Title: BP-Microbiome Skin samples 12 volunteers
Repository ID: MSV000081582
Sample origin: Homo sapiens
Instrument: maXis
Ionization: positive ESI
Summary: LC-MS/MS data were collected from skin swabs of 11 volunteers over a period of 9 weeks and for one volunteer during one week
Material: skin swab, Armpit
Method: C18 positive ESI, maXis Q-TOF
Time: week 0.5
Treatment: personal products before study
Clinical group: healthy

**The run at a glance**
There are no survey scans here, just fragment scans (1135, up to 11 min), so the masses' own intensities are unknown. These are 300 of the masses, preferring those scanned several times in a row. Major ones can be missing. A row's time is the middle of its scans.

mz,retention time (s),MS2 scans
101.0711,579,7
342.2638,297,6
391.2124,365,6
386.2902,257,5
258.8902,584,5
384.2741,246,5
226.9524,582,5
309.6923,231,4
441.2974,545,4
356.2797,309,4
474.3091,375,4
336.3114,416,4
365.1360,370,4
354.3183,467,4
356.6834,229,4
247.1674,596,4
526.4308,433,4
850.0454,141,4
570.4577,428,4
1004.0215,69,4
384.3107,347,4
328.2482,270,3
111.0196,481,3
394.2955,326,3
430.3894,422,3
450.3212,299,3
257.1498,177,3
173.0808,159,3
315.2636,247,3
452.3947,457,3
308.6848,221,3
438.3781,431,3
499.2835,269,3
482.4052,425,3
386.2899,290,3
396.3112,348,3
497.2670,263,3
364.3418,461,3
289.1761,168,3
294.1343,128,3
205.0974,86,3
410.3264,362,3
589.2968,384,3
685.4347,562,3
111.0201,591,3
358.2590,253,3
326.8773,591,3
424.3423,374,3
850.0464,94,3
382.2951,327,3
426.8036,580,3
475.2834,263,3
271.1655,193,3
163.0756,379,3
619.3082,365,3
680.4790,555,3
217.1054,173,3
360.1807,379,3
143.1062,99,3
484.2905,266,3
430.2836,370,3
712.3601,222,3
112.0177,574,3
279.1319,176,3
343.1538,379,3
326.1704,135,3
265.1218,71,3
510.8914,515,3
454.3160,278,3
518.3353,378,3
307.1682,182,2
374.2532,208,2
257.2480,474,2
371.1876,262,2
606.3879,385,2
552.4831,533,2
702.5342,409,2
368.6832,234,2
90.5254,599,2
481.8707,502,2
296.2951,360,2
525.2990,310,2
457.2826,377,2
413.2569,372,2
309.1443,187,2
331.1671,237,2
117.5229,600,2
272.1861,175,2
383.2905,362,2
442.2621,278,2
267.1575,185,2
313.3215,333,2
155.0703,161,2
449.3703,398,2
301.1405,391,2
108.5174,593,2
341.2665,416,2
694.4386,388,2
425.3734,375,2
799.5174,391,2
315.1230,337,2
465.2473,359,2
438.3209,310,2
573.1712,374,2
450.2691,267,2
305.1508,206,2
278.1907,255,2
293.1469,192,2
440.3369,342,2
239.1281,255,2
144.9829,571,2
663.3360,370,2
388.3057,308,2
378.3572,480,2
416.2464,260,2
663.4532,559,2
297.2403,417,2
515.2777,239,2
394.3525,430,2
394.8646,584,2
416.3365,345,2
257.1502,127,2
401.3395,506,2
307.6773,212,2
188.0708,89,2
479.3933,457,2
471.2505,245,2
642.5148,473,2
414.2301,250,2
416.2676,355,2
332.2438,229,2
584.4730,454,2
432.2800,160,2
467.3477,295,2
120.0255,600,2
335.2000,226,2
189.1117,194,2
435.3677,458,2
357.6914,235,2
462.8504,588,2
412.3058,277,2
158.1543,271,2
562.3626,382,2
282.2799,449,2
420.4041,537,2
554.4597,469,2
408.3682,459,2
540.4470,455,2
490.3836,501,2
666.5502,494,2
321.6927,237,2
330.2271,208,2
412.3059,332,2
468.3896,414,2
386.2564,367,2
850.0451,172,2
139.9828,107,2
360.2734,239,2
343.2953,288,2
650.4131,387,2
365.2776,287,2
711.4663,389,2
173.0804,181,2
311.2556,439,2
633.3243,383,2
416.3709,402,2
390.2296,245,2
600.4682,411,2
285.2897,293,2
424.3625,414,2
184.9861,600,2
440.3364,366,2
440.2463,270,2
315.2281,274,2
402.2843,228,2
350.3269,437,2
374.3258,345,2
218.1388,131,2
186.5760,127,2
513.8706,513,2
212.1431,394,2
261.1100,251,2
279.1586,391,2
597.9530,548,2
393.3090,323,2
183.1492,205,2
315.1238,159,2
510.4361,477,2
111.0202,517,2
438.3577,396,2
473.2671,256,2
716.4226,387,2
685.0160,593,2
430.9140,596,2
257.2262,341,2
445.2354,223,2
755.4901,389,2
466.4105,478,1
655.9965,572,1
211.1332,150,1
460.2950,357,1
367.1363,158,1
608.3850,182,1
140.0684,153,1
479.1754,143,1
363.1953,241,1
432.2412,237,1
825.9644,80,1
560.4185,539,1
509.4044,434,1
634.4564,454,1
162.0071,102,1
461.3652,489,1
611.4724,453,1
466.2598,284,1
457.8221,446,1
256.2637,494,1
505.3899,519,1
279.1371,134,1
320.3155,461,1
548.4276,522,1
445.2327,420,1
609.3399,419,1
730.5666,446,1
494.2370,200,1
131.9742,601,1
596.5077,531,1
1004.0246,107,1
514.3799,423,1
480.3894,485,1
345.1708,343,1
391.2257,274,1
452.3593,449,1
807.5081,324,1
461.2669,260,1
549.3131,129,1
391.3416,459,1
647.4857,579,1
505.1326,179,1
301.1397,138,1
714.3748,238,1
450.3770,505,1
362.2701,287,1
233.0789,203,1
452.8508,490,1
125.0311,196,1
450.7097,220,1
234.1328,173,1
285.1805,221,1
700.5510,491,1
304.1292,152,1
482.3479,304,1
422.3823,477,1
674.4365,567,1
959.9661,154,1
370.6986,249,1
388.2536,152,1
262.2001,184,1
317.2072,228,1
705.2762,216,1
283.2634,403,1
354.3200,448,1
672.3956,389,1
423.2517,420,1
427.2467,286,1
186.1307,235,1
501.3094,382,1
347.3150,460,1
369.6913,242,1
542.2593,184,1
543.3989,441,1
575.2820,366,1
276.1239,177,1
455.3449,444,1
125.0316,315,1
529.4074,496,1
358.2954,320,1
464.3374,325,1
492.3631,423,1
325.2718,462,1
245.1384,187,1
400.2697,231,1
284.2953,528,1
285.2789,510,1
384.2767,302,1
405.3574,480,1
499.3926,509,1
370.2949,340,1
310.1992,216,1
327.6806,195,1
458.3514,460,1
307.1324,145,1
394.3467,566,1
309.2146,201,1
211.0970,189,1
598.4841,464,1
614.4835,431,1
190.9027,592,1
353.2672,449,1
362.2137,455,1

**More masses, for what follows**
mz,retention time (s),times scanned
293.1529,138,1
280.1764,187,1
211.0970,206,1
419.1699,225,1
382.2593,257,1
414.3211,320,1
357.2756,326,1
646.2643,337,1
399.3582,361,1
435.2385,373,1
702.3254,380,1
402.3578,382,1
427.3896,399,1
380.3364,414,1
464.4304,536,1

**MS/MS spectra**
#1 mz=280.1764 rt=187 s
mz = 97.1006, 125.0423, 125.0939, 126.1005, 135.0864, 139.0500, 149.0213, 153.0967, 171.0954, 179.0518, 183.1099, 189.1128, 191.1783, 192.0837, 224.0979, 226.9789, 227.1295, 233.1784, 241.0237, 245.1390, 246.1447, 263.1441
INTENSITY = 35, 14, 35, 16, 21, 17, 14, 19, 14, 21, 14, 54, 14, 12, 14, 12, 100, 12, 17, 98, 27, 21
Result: Likely the lipid MG 9:1;O2 (C12H22O6, [M+NH4]+).

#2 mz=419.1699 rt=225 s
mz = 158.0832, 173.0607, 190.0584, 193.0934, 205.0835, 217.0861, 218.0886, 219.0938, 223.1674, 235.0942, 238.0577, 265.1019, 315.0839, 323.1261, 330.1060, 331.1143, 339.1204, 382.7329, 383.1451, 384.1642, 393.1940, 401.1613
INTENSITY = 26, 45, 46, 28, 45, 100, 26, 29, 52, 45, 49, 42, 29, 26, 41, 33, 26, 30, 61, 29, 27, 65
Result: [M+H]+ of C22H26O8; best candidate, uncertain: syringaresinol, COc1cc(C2OCC3C(c4cc(OC)c(O)c(OC)c4)OCC23)cc(OC)c1O. Much of the strong signal is not assigned to this ion.

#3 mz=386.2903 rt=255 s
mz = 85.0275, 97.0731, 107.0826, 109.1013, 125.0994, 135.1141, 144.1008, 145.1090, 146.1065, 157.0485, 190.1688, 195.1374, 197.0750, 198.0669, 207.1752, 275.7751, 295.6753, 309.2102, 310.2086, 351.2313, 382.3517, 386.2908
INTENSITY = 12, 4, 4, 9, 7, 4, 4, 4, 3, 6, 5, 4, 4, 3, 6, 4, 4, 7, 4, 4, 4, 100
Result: Level 3: CAR 14:1;O | C21H39NO5 | [M+H]+.
Assigned peaks:
386.2908: C21H40NO5+ precursor
207.1752: C14H23O+ (loss of C7H17NO4)
195.1374: C12H19O2+ (loss of C9H21NO3)
157.0485: C7H9O4+
144.1008: C7H14NO2+
109.1013: C8H13+
85.0275: C4H5O2+

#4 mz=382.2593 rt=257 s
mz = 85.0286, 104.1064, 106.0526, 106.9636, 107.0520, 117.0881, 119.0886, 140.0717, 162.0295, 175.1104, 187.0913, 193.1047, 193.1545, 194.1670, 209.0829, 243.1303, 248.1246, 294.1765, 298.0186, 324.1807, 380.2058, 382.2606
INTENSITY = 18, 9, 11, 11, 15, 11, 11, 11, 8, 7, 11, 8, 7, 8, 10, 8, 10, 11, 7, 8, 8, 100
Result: [M+H]+ of CAR 14:3;O, C21H35NO5 (rule-based lipid annotation).
Assigned peaks:
382.2606: C21H36NO5+ precursor
324.1807: C17H26NO5+ (loss of C4H10)
175.1104: C12H15O+
140.0717: C7H10NO2+
104.1064: C5H14NO+
85.0286: C4H5O2+

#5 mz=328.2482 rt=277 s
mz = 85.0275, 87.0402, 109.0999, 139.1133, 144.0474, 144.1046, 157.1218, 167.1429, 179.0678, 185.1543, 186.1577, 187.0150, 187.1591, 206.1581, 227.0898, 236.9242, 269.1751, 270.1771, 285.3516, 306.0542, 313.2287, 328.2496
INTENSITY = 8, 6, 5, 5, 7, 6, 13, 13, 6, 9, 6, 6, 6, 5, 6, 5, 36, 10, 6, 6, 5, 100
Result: Tentatively the lipid CAR 11:1 (C18H33NO4, [M+H]+). Confidence 0.70.
Assigned peaks:
328.2496: C18H34NO4+ precursor
269.1751: C15H25O4+ (loss of C3H9N)
185.1543: C11H21O2+ (loss of C7H13NO2)
167.1429: C11H19O+ (loss of C7H15NO3)
157.1218: C9H17O2+ (loss of C9H17NO2)
109.0999: C8H13+
85.0275: C4H5O2+

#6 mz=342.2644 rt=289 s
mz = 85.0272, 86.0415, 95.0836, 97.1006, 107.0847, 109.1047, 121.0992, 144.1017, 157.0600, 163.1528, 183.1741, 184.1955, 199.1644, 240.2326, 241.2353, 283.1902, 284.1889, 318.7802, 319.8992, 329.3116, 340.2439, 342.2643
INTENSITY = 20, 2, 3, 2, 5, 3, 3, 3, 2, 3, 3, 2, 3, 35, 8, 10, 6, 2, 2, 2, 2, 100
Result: Level 3: CAR 12:1 | C19H35NO4 | [M+H]+.
Assigned peaks:
342.2643: C19H36NO4+ precursor
283.1902: C16H27O4+ (loss of C3H9N)
240.2326: C15H30NO+ (loss of C4H6O3)
183.1741: C12H23O+ (loss of C7H13NO3)
144.1017: C7H14NO2+ (loss of C12H22O2)
107.0847: C8H11+
97.1006: C7H13+
85.0272: C4H5O2+

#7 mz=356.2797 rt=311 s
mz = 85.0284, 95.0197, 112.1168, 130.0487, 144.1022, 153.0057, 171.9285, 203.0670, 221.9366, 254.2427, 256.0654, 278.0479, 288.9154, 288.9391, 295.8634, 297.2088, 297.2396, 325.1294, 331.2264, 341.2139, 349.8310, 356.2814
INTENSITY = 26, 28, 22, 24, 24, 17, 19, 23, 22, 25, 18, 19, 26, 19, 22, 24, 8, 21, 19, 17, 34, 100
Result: acylcarnitine; CAR 13:1; C20H37NO4; [M+H]+.
Assigned peaks:
356.2814: C20H38NO4+ precursor
297.2396: C18H33O3+ (loss of C2H5NO)
144.1022: C7H14NO2+
130.0487: C5H8NO3+
85.0284: C4H5O2+

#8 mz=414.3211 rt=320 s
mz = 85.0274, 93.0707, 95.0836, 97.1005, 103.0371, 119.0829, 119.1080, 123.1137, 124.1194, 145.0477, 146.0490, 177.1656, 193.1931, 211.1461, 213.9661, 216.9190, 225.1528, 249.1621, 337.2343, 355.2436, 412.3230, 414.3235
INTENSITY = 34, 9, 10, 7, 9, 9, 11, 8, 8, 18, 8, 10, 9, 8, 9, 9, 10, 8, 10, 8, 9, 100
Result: [M+H]+ of CAR 16:1;O, C23H43NO5 (rule-based lipid annotation).
Assigned peaks:
414.3235: C23H44NO5+ precursor
337.2343: C20H33O4+
211.1461: C16H19+
193.1931: C14H25+
97.1005: C7H13+
93.0707: C7H9+
85.0274: C4H5O2+

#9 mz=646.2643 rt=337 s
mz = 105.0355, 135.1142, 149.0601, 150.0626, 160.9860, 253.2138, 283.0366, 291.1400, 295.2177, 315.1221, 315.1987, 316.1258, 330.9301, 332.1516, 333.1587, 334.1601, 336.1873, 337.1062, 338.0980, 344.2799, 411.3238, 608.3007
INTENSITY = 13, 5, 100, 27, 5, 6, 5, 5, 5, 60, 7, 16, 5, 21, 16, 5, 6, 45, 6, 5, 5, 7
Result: Likely Diethylene glycol dibenzoate, O=C(OCCOCCOC(=O)c1ccccc1)c1ccccc1 (C18H18O5, [2M+NH4]+). Another ion of the same compound would help confirm this. Confidence 0.84.
Assigned peaks:
337.1062: C20H17O5+
332.1516: C18H22NO5+
315.1221: C18H19O5+
291.1400: C20H19O2+
253.2138: C16H29O2+
149.0601: C9H9O2+ (piece *CCOC(=O)c1ccccc1)

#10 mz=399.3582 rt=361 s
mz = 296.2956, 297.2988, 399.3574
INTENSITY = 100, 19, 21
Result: [M+H]+ of C23H46N2O3; probably pendecamaine, CCCCCCCCCCCCCCCC(=O)NCCC[N+](C)(C)CC(=O)[O-] or a near isomer. Confidence 0.80. Class: Carboxylic acids and derivatives.
Assigned peaks:
399.3574: C23H47N2O3+ precursor
296.2956: C19H38NO+ (loss of C4H9NO2)

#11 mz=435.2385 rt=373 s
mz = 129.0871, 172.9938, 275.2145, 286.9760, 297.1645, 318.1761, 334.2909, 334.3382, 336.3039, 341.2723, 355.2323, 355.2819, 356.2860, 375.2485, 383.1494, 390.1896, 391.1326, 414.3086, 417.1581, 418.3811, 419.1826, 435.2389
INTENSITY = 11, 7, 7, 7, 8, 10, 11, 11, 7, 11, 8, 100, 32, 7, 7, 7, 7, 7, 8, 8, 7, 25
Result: [M+Na]+ of C19H40O7S; probably 2-[2-(2-tridecoxyethoxy)ethoxy]ethyl hydrogen sulfate, CCCCCCCCCCCCCOCCOCCOCCOS(=O)(=O)O or a near isomer. Confidence 0.73.
Assigned peaks:
435.2389: C19H40NaO7S+ precursor
355.2819: C19H40NaO4+ (loss of SO3)

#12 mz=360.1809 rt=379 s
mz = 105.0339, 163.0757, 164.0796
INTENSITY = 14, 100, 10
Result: [M+NH4]+ of C20H22O5; best candidate, uncertain: Di(propylene glycol) dibenzoate, CC(COCC(C)OC(=O)c1ccccc1)OC(=O)c1ccccc1. Confidence 0.62. Class: Benzene and substituted derivatives.
Assigned peaks:
163.0757: C10H11O2+ (loss of C10H15NO3)
105.0339: C7H5O+
Candidates for C20H22O5 [M+NH4]+, with the chance of each:
0.62 Di(propylene glycol) dibenzoate, CC(COCC(C)OC(=O)c1ccccc1)OC(=O)c1ccccc1
0.14 2-(2-benzoyloxypropoxy)propyl benzoate, CC(COC(=O)c1ccccc1)OCC(C)OC(=O)c1ccccc1
0.06 2-(1-benzoyloxypropan-2-yloxy)propyl benzoate, CC(COC(=O)c1ccccc1)OC(C)COC(=O)c1ccccc1
0.04 3-(3-benzoyloxypropoxy)propyl benzoate, O=C(OCCCOCCCOC(=O)c1ccccc1)c1ccccc1
0.14 not listed

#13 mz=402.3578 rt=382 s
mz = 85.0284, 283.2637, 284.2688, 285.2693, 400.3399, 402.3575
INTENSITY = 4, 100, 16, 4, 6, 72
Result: [M]+ of C23H48NO4; a weak lead is 2-hexadecanoyloxyethyl-bis(2-hydroxyethyl)-methylazanium, CCCCCCCCCCCCCCCC(=O)OCC[N+](C)(CCO)CCO or something close to it. Confidence 0.66.
Assigned peaks:
402.3575: C23H48NO4+ precursor
283.2637: C18H35O2+ (loss of C5H13NO2)
85.0284: C4H5O2+

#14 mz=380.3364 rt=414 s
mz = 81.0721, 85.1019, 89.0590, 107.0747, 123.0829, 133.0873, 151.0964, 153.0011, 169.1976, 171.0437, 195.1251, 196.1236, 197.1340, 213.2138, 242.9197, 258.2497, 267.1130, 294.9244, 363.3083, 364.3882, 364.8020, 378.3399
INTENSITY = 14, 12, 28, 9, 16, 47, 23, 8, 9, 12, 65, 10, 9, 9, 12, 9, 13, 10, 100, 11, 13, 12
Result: [M+NH4]+ of C20H42O5; a weak lead is 3,6,9,12-Tetraoxatetracosan-1-ol, CCCCCCCCCCCCOCCOCCOCCOCCO or something close to it.

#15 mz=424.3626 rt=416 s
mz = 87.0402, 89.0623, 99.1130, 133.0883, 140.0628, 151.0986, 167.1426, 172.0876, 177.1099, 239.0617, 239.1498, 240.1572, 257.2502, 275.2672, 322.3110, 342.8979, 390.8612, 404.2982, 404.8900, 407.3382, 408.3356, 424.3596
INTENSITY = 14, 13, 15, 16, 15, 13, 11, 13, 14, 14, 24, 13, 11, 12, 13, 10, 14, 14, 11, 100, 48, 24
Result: [M+NH4]+ of C22H46O6; probably Laureth-5, CCCCCCCCCCCCOCCOCCOCCOCCOCCO or a near isomer.

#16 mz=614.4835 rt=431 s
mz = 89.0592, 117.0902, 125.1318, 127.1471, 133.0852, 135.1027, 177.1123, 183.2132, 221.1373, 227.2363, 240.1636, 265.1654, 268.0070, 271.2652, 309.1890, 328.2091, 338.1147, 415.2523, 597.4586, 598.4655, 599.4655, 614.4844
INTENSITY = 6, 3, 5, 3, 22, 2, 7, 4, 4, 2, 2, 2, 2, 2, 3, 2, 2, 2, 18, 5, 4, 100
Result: [M+NH4]+ of C31H64O10; a weak lead is CCCCCCCCCCCCCOCCOCCOCCOCCOCCOCCOCCOCCOCCO or something close to it. Confidence 0.51. Class: Organooxygen compounds.
Assigned peaks:
614.4844: C31H68NO10+ precursor
597.4586: C31H65O10+ (loss of NH3)
415.2523: C18H39O10+ (loss of C13H29N)
328.2091: C17H30NO5+
309.1890: C14H29O7+
271.2652: C17H35O2+
265.1654: C12H25O6+
227.2363: C15H31O+
221.1373: C10H21O5+
177.1123: C8H17O4+
135.1027: C6H15O3+
133.0852: C6H13O3+
127.1471: C9H19+
125.1318: C9H17+
117.0902: C6H13O2+
89.0592: C4H9O2+
Candidates for C31H64O10 [M+NH4]+, with the chance of each:
0.37 CCCCCCCCCCCCCOCCOCCOCCOCCOCCOCCOCCOCCOCCO
0.06 CC(C)CCCCCCCCCCOCCOCCOCCOCCOCCOCCOCCOCCOCCO
0.04 CCCCCCCCCCC(C)COCCOCCOCCOCCOCCOCCOCCOCCOCCO
0.53 not listed

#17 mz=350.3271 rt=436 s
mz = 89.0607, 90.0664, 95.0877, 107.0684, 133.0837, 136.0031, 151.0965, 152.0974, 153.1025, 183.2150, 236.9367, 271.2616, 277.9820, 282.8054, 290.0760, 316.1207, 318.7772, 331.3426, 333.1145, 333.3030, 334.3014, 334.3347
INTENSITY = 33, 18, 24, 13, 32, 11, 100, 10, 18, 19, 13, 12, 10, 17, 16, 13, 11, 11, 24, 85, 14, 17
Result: [M+NH4]+ of C19H40O4; a weak lead is 2-[2-(2-tridecoxyethoxy)ethoxy]ethanol, CCCCCCCCCCCCCOCCOCCOCCO or something close to it.

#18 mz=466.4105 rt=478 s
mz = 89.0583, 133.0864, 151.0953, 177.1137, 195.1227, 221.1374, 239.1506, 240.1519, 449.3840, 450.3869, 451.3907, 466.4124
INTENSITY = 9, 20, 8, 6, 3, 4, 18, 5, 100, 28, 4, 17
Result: [M+NH4]+ of C25H52O6; a weak lead is CCCCCCCCCCCCCCCOCCOCCOCCOCCOCCO or something close to it. Confidence 0.56. Class: Organooxygen compounds.
Assigned peaks:
466.4124: C25H56NO6+ precursor
449.3840: C25H53O6+ (loss of NH3)
151.0953: C6H15O4+

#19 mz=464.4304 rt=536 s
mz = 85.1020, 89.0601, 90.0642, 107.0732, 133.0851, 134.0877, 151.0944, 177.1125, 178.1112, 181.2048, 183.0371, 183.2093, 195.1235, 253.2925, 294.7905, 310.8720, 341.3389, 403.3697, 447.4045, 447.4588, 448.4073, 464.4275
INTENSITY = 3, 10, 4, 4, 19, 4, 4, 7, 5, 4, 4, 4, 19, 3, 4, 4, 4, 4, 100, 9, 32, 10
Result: [M+NH4]+ of C26H54O5; a weak lead is 2-[2-[2-(2-octadecoxyethoxy)ethoxy]ethoxy]ethanol, CCCCCCCCCCCCCCCCCCOCCOCCOCCOCCO or something close to it. Confidence 0.52. Class: Organooxygen compounds.
Assigned peaks:
464.4275: C26H58NO5+ precursor
447.4045: C26H55O5+ (loss of NH3)
195.1235: C8H19O5+

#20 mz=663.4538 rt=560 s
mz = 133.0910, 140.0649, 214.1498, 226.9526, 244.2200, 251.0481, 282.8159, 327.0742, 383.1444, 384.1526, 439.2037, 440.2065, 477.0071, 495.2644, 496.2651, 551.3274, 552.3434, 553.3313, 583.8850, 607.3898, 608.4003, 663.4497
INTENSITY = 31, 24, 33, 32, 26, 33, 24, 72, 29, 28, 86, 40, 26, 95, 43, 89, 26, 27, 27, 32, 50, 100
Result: [M+H]+ of C42H63O4P; a weak lead is Tris(2,4-di-tert-butylphenyl)phosphate, CC(C)(C)c1ccc(OP(=O)(Oc2ccc(C(C)(C)C)cc2C(C)(C)C)Oc2ccc(C(C)(C)C)cc2C(C)(C)C)c(C(C)(C)C)c1 or something close to it. Much of the strong signal is not assigned to this ion.

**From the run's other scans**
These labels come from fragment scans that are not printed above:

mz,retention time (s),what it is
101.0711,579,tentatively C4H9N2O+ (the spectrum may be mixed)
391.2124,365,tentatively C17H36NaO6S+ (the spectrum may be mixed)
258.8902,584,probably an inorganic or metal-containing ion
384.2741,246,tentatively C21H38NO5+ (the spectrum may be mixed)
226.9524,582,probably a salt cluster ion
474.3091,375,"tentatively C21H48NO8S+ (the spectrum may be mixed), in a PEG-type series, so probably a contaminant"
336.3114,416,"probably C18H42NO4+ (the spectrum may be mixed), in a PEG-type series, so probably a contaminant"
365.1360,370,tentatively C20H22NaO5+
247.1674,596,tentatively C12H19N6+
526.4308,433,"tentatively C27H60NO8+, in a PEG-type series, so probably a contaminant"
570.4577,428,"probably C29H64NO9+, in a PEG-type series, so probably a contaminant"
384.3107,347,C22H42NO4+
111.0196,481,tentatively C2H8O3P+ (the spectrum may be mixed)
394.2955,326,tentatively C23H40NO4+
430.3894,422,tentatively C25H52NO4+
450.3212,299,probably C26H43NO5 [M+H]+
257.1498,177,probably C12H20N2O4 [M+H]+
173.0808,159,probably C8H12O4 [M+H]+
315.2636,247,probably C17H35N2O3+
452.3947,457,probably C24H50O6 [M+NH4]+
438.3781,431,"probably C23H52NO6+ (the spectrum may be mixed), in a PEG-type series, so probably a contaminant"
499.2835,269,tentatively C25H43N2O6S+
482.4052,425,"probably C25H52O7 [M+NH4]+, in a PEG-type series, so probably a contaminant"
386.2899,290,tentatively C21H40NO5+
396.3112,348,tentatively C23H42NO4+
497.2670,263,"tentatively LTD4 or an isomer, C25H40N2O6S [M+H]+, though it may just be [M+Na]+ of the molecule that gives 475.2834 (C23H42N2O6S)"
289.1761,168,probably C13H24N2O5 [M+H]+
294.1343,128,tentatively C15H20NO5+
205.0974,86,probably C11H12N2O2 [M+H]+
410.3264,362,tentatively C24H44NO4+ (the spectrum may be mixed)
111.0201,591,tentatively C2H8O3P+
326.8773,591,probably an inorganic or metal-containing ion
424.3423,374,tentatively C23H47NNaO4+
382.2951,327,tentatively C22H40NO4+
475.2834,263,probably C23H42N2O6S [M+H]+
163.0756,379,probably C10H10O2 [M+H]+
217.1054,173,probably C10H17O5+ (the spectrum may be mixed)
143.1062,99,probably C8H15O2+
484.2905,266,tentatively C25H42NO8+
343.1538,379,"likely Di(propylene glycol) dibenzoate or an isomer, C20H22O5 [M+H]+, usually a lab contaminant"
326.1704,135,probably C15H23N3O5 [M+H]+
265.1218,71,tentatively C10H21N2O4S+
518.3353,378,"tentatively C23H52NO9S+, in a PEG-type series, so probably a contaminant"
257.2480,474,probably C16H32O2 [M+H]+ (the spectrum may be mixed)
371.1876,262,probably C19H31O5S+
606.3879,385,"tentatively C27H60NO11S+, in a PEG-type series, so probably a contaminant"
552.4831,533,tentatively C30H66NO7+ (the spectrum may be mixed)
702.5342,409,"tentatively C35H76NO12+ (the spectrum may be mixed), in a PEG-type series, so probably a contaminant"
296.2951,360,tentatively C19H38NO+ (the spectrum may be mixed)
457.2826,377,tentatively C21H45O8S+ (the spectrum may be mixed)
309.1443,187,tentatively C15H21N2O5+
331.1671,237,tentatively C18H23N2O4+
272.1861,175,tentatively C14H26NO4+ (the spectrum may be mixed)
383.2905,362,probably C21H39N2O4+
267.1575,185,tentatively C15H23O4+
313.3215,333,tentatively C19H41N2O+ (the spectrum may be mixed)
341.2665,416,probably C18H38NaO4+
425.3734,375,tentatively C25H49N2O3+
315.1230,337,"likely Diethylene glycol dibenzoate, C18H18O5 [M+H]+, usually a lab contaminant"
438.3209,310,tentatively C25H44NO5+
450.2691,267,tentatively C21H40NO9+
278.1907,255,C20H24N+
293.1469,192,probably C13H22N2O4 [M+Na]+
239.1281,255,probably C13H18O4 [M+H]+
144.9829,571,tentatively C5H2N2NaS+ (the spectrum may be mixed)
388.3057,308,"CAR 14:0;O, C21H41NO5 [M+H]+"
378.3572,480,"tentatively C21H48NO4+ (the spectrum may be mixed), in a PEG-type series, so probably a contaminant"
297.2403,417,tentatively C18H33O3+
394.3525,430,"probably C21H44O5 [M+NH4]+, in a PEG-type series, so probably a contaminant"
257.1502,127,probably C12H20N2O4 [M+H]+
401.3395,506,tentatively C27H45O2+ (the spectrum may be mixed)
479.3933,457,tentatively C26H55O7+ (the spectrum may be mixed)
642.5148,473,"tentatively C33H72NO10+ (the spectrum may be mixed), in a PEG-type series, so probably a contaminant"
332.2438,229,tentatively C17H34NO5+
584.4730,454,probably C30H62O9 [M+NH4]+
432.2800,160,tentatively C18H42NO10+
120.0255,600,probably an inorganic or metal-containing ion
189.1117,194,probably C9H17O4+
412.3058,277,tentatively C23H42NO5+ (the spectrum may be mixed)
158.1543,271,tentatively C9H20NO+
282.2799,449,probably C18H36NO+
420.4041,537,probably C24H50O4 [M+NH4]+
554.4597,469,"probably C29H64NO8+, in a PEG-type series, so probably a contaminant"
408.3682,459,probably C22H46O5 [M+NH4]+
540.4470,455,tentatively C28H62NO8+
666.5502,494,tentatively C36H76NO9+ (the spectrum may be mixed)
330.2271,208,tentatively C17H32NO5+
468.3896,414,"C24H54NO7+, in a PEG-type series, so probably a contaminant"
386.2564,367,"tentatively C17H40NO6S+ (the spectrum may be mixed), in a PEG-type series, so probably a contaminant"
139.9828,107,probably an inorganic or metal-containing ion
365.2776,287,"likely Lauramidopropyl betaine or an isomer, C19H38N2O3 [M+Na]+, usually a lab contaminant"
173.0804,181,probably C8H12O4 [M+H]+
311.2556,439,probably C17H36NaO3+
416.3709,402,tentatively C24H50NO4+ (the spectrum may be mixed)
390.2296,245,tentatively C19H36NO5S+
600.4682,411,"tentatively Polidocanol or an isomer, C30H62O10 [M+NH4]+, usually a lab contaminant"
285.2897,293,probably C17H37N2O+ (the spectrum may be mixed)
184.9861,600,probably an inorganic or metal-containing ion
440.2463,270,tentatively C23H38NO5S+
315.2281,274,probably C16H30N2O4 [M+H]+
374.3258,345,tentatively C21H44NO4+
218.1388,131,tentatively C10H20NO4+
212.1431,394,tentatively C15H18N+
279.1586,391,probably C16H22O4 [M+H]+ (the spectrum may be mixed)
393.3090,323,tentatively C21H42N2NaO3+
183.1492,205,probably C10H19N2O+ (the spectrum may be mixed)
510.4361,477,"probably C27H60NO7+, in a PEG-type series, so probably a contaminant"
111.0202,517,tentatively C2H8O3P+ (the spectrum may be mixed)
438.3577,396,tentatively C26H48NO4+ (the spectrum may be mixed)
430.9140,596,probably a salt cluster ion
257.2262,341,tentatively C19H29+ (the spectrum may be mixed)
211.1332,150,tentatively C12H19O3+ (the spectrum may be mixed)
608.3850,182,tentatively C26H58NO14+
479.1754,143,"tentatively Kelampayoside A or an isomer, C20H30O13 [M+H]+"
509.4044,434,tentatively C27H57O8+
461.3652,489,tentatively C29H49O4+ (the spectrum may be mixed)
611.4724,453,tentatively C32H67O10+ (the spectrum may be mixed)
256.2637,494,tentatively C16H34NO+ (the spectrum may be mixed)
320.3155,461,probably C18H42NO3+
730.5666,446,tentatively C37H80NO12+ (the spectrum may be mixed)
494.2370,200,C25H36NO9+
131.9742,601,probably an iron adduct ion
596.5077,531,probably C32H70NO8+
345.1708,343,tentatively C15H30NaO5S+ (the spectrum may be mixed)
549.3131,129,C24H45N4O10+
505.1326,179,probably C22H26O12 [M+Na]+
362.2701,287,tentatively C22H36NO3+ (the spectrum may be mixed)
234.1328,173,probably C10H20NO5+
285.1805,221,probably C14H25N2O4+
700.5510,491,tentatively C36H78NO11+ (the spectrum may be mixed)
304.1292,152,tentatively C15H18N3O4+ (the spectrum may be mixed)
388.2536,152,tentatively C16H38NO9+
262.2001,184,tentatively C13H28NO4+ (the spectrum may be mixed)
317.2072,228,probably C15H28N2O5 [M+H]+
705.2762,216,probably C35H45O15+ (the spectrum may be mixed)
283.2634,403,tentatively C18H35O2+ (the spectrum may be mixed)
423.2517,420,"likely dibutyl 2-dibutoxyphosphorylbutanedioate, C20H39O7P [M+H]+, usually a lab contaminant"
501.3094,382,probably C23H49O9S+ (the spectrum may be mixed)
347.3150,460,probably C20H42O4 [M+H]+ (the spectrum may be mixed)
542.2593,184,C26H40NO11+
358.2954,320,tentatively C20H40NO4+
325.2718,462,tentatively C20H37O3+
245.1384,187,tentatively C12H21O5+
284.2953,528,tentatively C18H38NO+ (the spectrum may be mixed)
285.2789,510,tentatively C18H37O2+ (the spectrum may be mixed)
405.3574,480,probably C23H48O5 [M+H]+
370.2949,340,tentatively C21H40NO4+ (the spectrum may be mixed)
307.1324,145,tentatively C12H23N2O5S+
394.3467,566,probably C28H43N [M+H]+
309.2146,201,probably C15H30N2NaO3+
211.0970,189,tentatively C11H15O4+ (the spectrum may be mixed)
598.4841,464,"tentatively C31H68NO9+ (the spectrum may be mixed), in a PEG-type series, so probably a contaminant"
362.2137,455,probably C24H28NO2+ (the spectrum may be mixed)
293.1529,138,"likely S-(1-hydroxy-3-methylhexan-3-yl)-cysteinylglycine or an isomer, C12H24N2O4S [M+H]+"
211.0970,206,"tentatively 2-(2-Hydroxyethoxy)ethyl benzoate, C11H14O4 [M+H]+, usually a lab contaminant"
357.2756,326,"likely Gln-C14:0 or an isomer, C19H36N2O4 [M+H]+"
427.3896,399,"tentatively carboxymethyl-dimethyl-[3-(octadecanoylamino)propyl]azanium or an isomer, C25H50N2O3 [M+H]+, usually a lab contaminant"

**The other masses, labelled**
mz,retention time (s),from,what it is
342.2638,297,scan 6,"CAR 12:1, C19H35NO4 [M+H]+"
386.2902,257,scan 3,"CAR 14:1;O, C21H39NO5 [M+H]+"
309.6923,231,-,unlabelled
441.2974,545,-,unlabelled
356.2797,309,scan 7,"CAR 13:1, C20H37NO4 [M+H]+"
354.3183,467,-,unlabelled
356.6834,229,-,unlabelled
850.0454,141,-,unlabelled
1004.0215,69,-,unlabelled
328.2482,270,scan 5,"tentatively CAR 11:1, C18H33NO4 [M+H]+"
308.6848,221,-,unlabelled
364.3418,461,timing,probably [M+NH4]+ of the molecule that gives 347.3150 (C20H42O4)
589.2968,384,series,"probably an ethoxylated polymer, one of a series 44.026 Da apart in neutral mass"
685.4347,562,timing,"probably [M+Na]+ of the molecule that gives 663.4532 (tentatively Tris(2,4-di-tert-butylphenyl)phosphate or an isomer), usually a lab contaminant"
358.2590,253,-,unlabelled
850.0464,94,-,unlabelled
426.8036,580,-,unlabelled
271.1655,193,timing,probably [M+H]+ of the molecule that gives 293.1469 (C13H22N2O4)
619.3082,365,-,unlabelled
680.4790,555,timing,"probably [M+NH4]+ of the molecule that gives 663.4532 (tentatively Tris(2,4-di-tert-butylphenyl)phosphate or an isomer), usually a lab contaminant"
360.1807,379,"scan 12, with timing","probably [M+NH4]+ of the molecule that gives 343.1538 (likely Di(propylene glycol) dibenzoate or an isomer), usually a lab contaminant"
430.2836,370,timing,"probably [M+NH4]+ of the molecule that gives 435.2385 (C19H40O7S), usually a lab contaminant"
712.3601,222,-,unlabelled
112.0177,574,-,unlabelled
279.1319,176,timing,probably [M+Na]+ of the molecule that gives 257.1498 (C12H20N2O4)
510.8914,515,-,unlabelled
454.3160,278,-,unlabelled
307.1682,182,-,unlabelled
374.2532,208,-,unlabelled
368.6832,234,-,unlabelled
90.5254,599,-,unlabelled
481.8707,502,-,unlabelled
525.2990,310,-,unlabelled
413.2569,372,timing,"probably [M+H]+ of the molecule that gives 435.2385 (C19H40O7S), usually a lab contaminant"
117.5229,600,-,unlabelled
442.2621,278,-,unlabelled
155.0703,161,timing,probably [M+H-H2O]+ of the molecule that gives 173.0808 (C8H12O4)
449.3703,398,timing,"probably [M+Na]+ of the molecule that gives 427.3896 (C25H50N2O3), usually a lab contaminant"
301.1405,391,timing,probably [M+Na]+ of the molecule that gives 279.1586 (C16H22O4)
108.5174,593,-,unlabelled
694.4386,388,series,"probably an ethoxylated polymer, one of a series 44.026 Da apart in neutral mass"
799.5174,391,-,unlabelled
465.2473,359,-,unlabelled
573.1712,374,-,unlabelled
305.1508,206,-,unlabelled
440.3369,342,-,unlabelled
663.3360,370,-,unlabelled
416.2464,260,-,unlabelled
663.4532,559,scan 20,"tentatively Tris(2,4-di-tert-butylphenyl)phosphate or an isomer, C42H63O4P [M+H]+ (the spectrum may be mixed), usually a lab contaminant"
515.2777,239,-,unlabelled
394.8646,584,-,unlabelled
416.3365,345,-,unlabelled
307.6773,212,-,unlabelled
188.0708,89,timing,probably [M+H-NH3]+ of the molecule that gives 205.0974 (C11H12N2O2)
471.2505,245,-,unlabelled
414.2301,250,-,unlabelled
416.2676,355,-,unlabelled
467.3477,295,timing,probably [M+NH4]+ of the molecule that gives 450.3212 (C26H43NO5)
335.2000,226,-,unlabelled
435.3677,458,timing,probably [M+H]+ of the molecule that gives 452.3947 (C24H50O6)
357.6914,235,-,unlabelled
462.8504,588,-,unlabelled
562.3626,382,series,"probably an ethoxylated polymer, one of a series 44.026 Da apart in neutral mass"
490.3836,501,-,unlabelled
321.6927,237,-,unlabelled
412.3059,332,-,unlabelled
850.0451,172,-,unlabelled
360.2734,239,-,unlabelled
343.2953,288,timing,"probably [M+H]+ of the molecule that gives 365.2776 (likely Lauramidopropyl betaine or an isomer), usually a lab contaminant"
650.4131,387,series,"probably an ethoxylated polymer, one of a series 44.026 Da apart in neutral mass"
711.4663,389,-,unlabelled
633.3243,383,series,"probably an ethoxylated polymer, one of a series 44.026 Da apart in neutral mass"
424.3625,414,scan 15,"likely Laureth-5 or an isomer, C22H46O6 [M+NH4]+, usually a lab contaminant"
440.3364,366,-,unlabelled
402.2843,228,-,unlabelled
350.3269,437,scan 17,"tentatively 2-[2-(2-tridecoxyethoxy)ethoxy]ethanol or an isomer, C19H40O4 [M+NH4]+, usually a lab contaminant"
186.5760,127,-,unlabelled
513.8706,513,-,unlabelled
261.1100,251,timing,probably [M+Na]+ of the molecule that gives 239.1281 (C13H18O4)
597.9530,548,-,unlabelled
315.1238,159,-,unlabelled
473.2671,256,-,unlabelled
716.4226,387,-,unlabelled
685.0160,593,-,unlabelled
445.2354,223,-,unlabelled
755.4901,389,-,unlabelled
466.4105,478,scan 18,"tentatively CCCCCCCCCCCCCCCOCCOCCOCCOCCOCCO or an isomer, C25H52O6 [M+NH4]+, usually a lab contaminant"
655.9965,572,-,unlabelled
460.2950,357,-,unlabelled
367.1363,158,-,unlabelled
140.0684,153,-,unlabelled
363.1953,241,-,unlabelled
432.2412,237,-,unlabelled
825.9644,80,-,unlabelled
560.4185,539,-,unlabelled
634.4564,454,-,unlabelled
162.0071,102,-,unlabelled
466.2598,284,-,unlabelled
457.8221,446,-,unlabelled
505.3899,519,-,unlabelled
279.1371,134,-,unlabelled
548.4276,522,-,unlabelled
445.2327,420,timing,"probably [M+Na]+ of the molecule that gives 423.2517 (likely dibutyl 2-dibutoxyphosphorylbutanedioate), usually a lab contaminant"
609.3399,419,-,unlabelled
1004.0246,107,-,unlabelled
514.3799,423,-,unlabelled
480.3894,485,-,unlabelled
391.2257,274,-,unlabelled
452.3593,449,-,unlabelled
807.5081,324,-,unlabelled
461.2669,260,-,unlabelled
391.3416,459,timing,probably [M+H]+ of the molecule that gives 408.3682 (C22H46O5)
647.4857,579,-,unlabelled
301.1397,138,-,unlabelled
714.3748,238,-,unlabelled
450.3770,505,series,"probably an ethoxylated polymer, one of a series 44.026 Da apart in neutral mass"
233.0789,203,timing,"probably [M+Na]+ of the molecule that gives 211.0970 (tentatively 2-(2-Hydroxyethoxy)ethyl benzoate), usually a lab contaminant"
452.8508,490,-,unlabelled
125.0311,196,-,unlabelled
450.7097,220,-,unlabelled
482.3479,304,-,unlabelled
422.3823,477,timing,probably [M+NH4]+ of the molecule that gives 405.3574 (C23H48O5)
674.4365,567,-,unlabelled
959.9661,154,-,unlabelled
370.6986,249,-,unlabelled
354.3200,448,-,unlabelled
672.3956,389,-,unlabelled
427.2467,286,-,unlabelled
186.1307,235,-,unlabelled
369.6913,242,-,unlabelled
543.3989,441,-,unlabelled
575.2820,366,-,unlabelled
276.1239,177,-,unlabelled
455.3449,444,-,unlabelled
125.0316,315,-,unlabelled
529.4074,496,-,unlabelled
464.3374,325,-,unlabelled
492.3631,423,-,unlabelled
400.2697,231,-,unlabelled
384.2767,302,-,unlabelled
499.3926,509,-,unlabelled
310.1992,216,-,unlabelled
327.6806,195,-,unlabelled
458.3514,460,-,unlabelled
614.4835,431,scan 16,"tentatively CCCCCCCCCCCCCOCCOCCOCCOCCOCCOCCOCCOCCOCCO or an isomer, C31H64O10 [M+NH4]+, usually a lab contaminant"
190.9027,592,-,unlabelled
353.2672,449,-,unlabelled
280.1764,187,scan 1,"likely MG 9:1;O2, C12H22O6 [M+NH4]+"
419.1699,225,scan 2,"tentatively syringaresinol, C22H26O8 [M+H]+ (the spectrum may be mixed)"
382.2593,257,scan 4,"CAR 14:3;O, C21H35NO5 [M+H]+"
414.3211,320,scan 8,"CAR 16:1;O, C23H43NO5 [M+H]+"
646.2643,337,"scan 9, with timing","probably [2M+NH4]+ of the molecule that gives 315.1230 (likely Diethylene glycol dibenzoate), usually a lab contaminant"
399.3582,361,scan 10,"likely pendecamaine or an isomer, C23H46N2O3 [M+H]+, usually a lab contaminant"
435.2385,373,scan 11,"likely 2-[2-(2-tridecoxyethoxy)ethoxy]ethyl hydrogen sulfate or an isomer, C19H40O7S [M+Na]+, usually a lab contaminant"
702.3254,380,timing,"probably [2M+NH4]+ of the molecule that gives 343.1538 (likely Di(propylene glycol) dibenzoate or an isomer), usually a lab contaminant"
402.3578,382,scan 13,"tentatively 2-hexadecanoyloxyethyl-bis(2-hydroxyethyl)-methylazanium or an isomer, C23H48NO4 [M]+, usually a lab contaminant"
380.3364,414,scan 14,"tentatively 3,6,9,12-Tetraoxatetracosan-1-ol or an isomer, C20H42O5 [M+NH4]+, usually a lab contaminant"
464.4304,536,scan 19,"tentatively 2-[2-[2-(2-octadecoxyethoxy)ethoxy]ethoxy]ethanol or an isomer, C26H54O5 [M+NH4]+, usually a lab contaminant"

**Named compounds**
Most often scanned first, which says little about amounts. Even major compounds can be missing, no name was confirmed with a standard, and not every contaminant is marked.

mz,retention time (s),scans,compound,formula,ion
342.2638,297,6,CAR 12:1,C19H35NO4,[M+H]+
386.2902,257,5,CAR 14:1;O,C21H39NO5,[M+H]+
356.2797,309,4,CAR 13:1,C20H37NO4,[M+H]+
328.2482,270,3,tentatively CAR 11:1,C18H33NO4,[M+H]+
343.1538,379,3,"likely Di(propylene glycol) dibenzoate or an isomer, usually a lab contaminant",C20H22O5,[M+H]+
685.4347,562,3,"tentatively Tris(2,4-di-tert-butylphenyl)phosphate or an isomer (the spectrum may be mixed), usually a lab contaminant",C42H63O4P,probably [M+Na]+
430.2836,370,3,"likely 2-[2-(2-tridecoxyethoxy)ethoxy]ethyl hydrogen sulfate or an isomer, usually a lab contaminant",C19H40O7S,probably [M+NH4]+
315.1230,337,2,"likely Diethylene glycol dibenzoate, usually a lab contaminant",C18H18O5,[M+H]+
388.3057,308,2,CAR 14:0;O,C21H41NO5,[M+H]+
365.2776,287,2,"likely Lauramidopropyl betaine or an isomer, usually a lab contaminant",C19H38N2O3,[M+Na]+
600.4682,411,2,"tentatively Polidocanol or an isomer, usually a lab contaminant",C30H62O10,[M+NH4]+
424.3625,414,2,"likely Laureth-5 or an isomer, usually a lab contaminant",C22H46O6,[M+NH4]+
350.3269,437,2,"tentatively 2-[2-(2-tridecoxyethoxy)ethoxy]ethanol or an isomer, usually a lab contaminant",C19H40O4,[M+NH4]+
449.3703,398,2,"tentatively carboxymethyl-dimethyl-[3-(octadecanoylamino)propyl]azanium or an isomer, usually a lab contaminant",C25H50N2O3,probably [M+Na]+
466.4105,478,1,"tentatively CCCCCCCCCCCCCCCOCCOCCOCCOCCOCCO or an isomer, usually a lab contaminant",C25H52O6,[M+NH4]+
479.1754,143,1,tentatively Kelampayoside A or an isomer,C20H30O13,[M+H]+
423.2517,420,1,"likely dibutyl 2-dibutoxyphosphorylbutanedioate, usually a lab contaminant",C20H39O7P,[M+H]+
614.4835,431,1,"tentatively CCCCCCCCCCCCCOCCOCCOCCOCCOCCOCCOCCOCCOCCO or an isomer, usually a lab contaminant",C31H64O10,[M+NH4]+
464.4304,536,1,"tentatively 2-[2-[2-(2-octadecoxyethoxy)ethoxy]ethoxy]ethanol or an isomer, usually a lab contaminant",C26H54O5,[M+NH4]+
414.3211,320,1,CAR 16:1;O,C23H43NO5,[M+H]+
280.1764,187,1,likely MG 9:1;O2,C12H22O6,[M+NH4]+
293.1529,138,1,likely S-(1-hydroxy-3-methylhexan-3-yl)-cysteinylglycine or an isomer,C12H24N2O4S,[M+H]+
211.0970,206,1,"tentatively 2-(2-Hydroxyethoxy)ethyl benzoate, usually a lab contaminant",C11H14O4,[M+H]+
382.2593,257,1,CAR 14:3;O,C21H35NO5,[M+H]+
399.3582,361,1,"likely pendecamaine or an isomer, usually a lab contaminant",C23H46N2O3,[M+H]+
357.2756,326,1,likely Gln-C14:0 or an isomer,C19H36N2O4,[M+H]+
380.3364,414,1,"tentatively 3,6,9,12-Tetraoxatetracosan-1-ol or an isomer, usually a lab contaminant",C20H42O5,[M+NH4]+
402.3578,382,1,"tentatively 2-hexadecanoyloxyethyl-bis(2-hydroxyethyl)-methylazanium or an isomer, usually a lab contaminant",C23H48NO4,[M]+
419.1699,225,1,tentatively syringaresinol (the spectrum may be mixed),C22H26O8,[M+H]+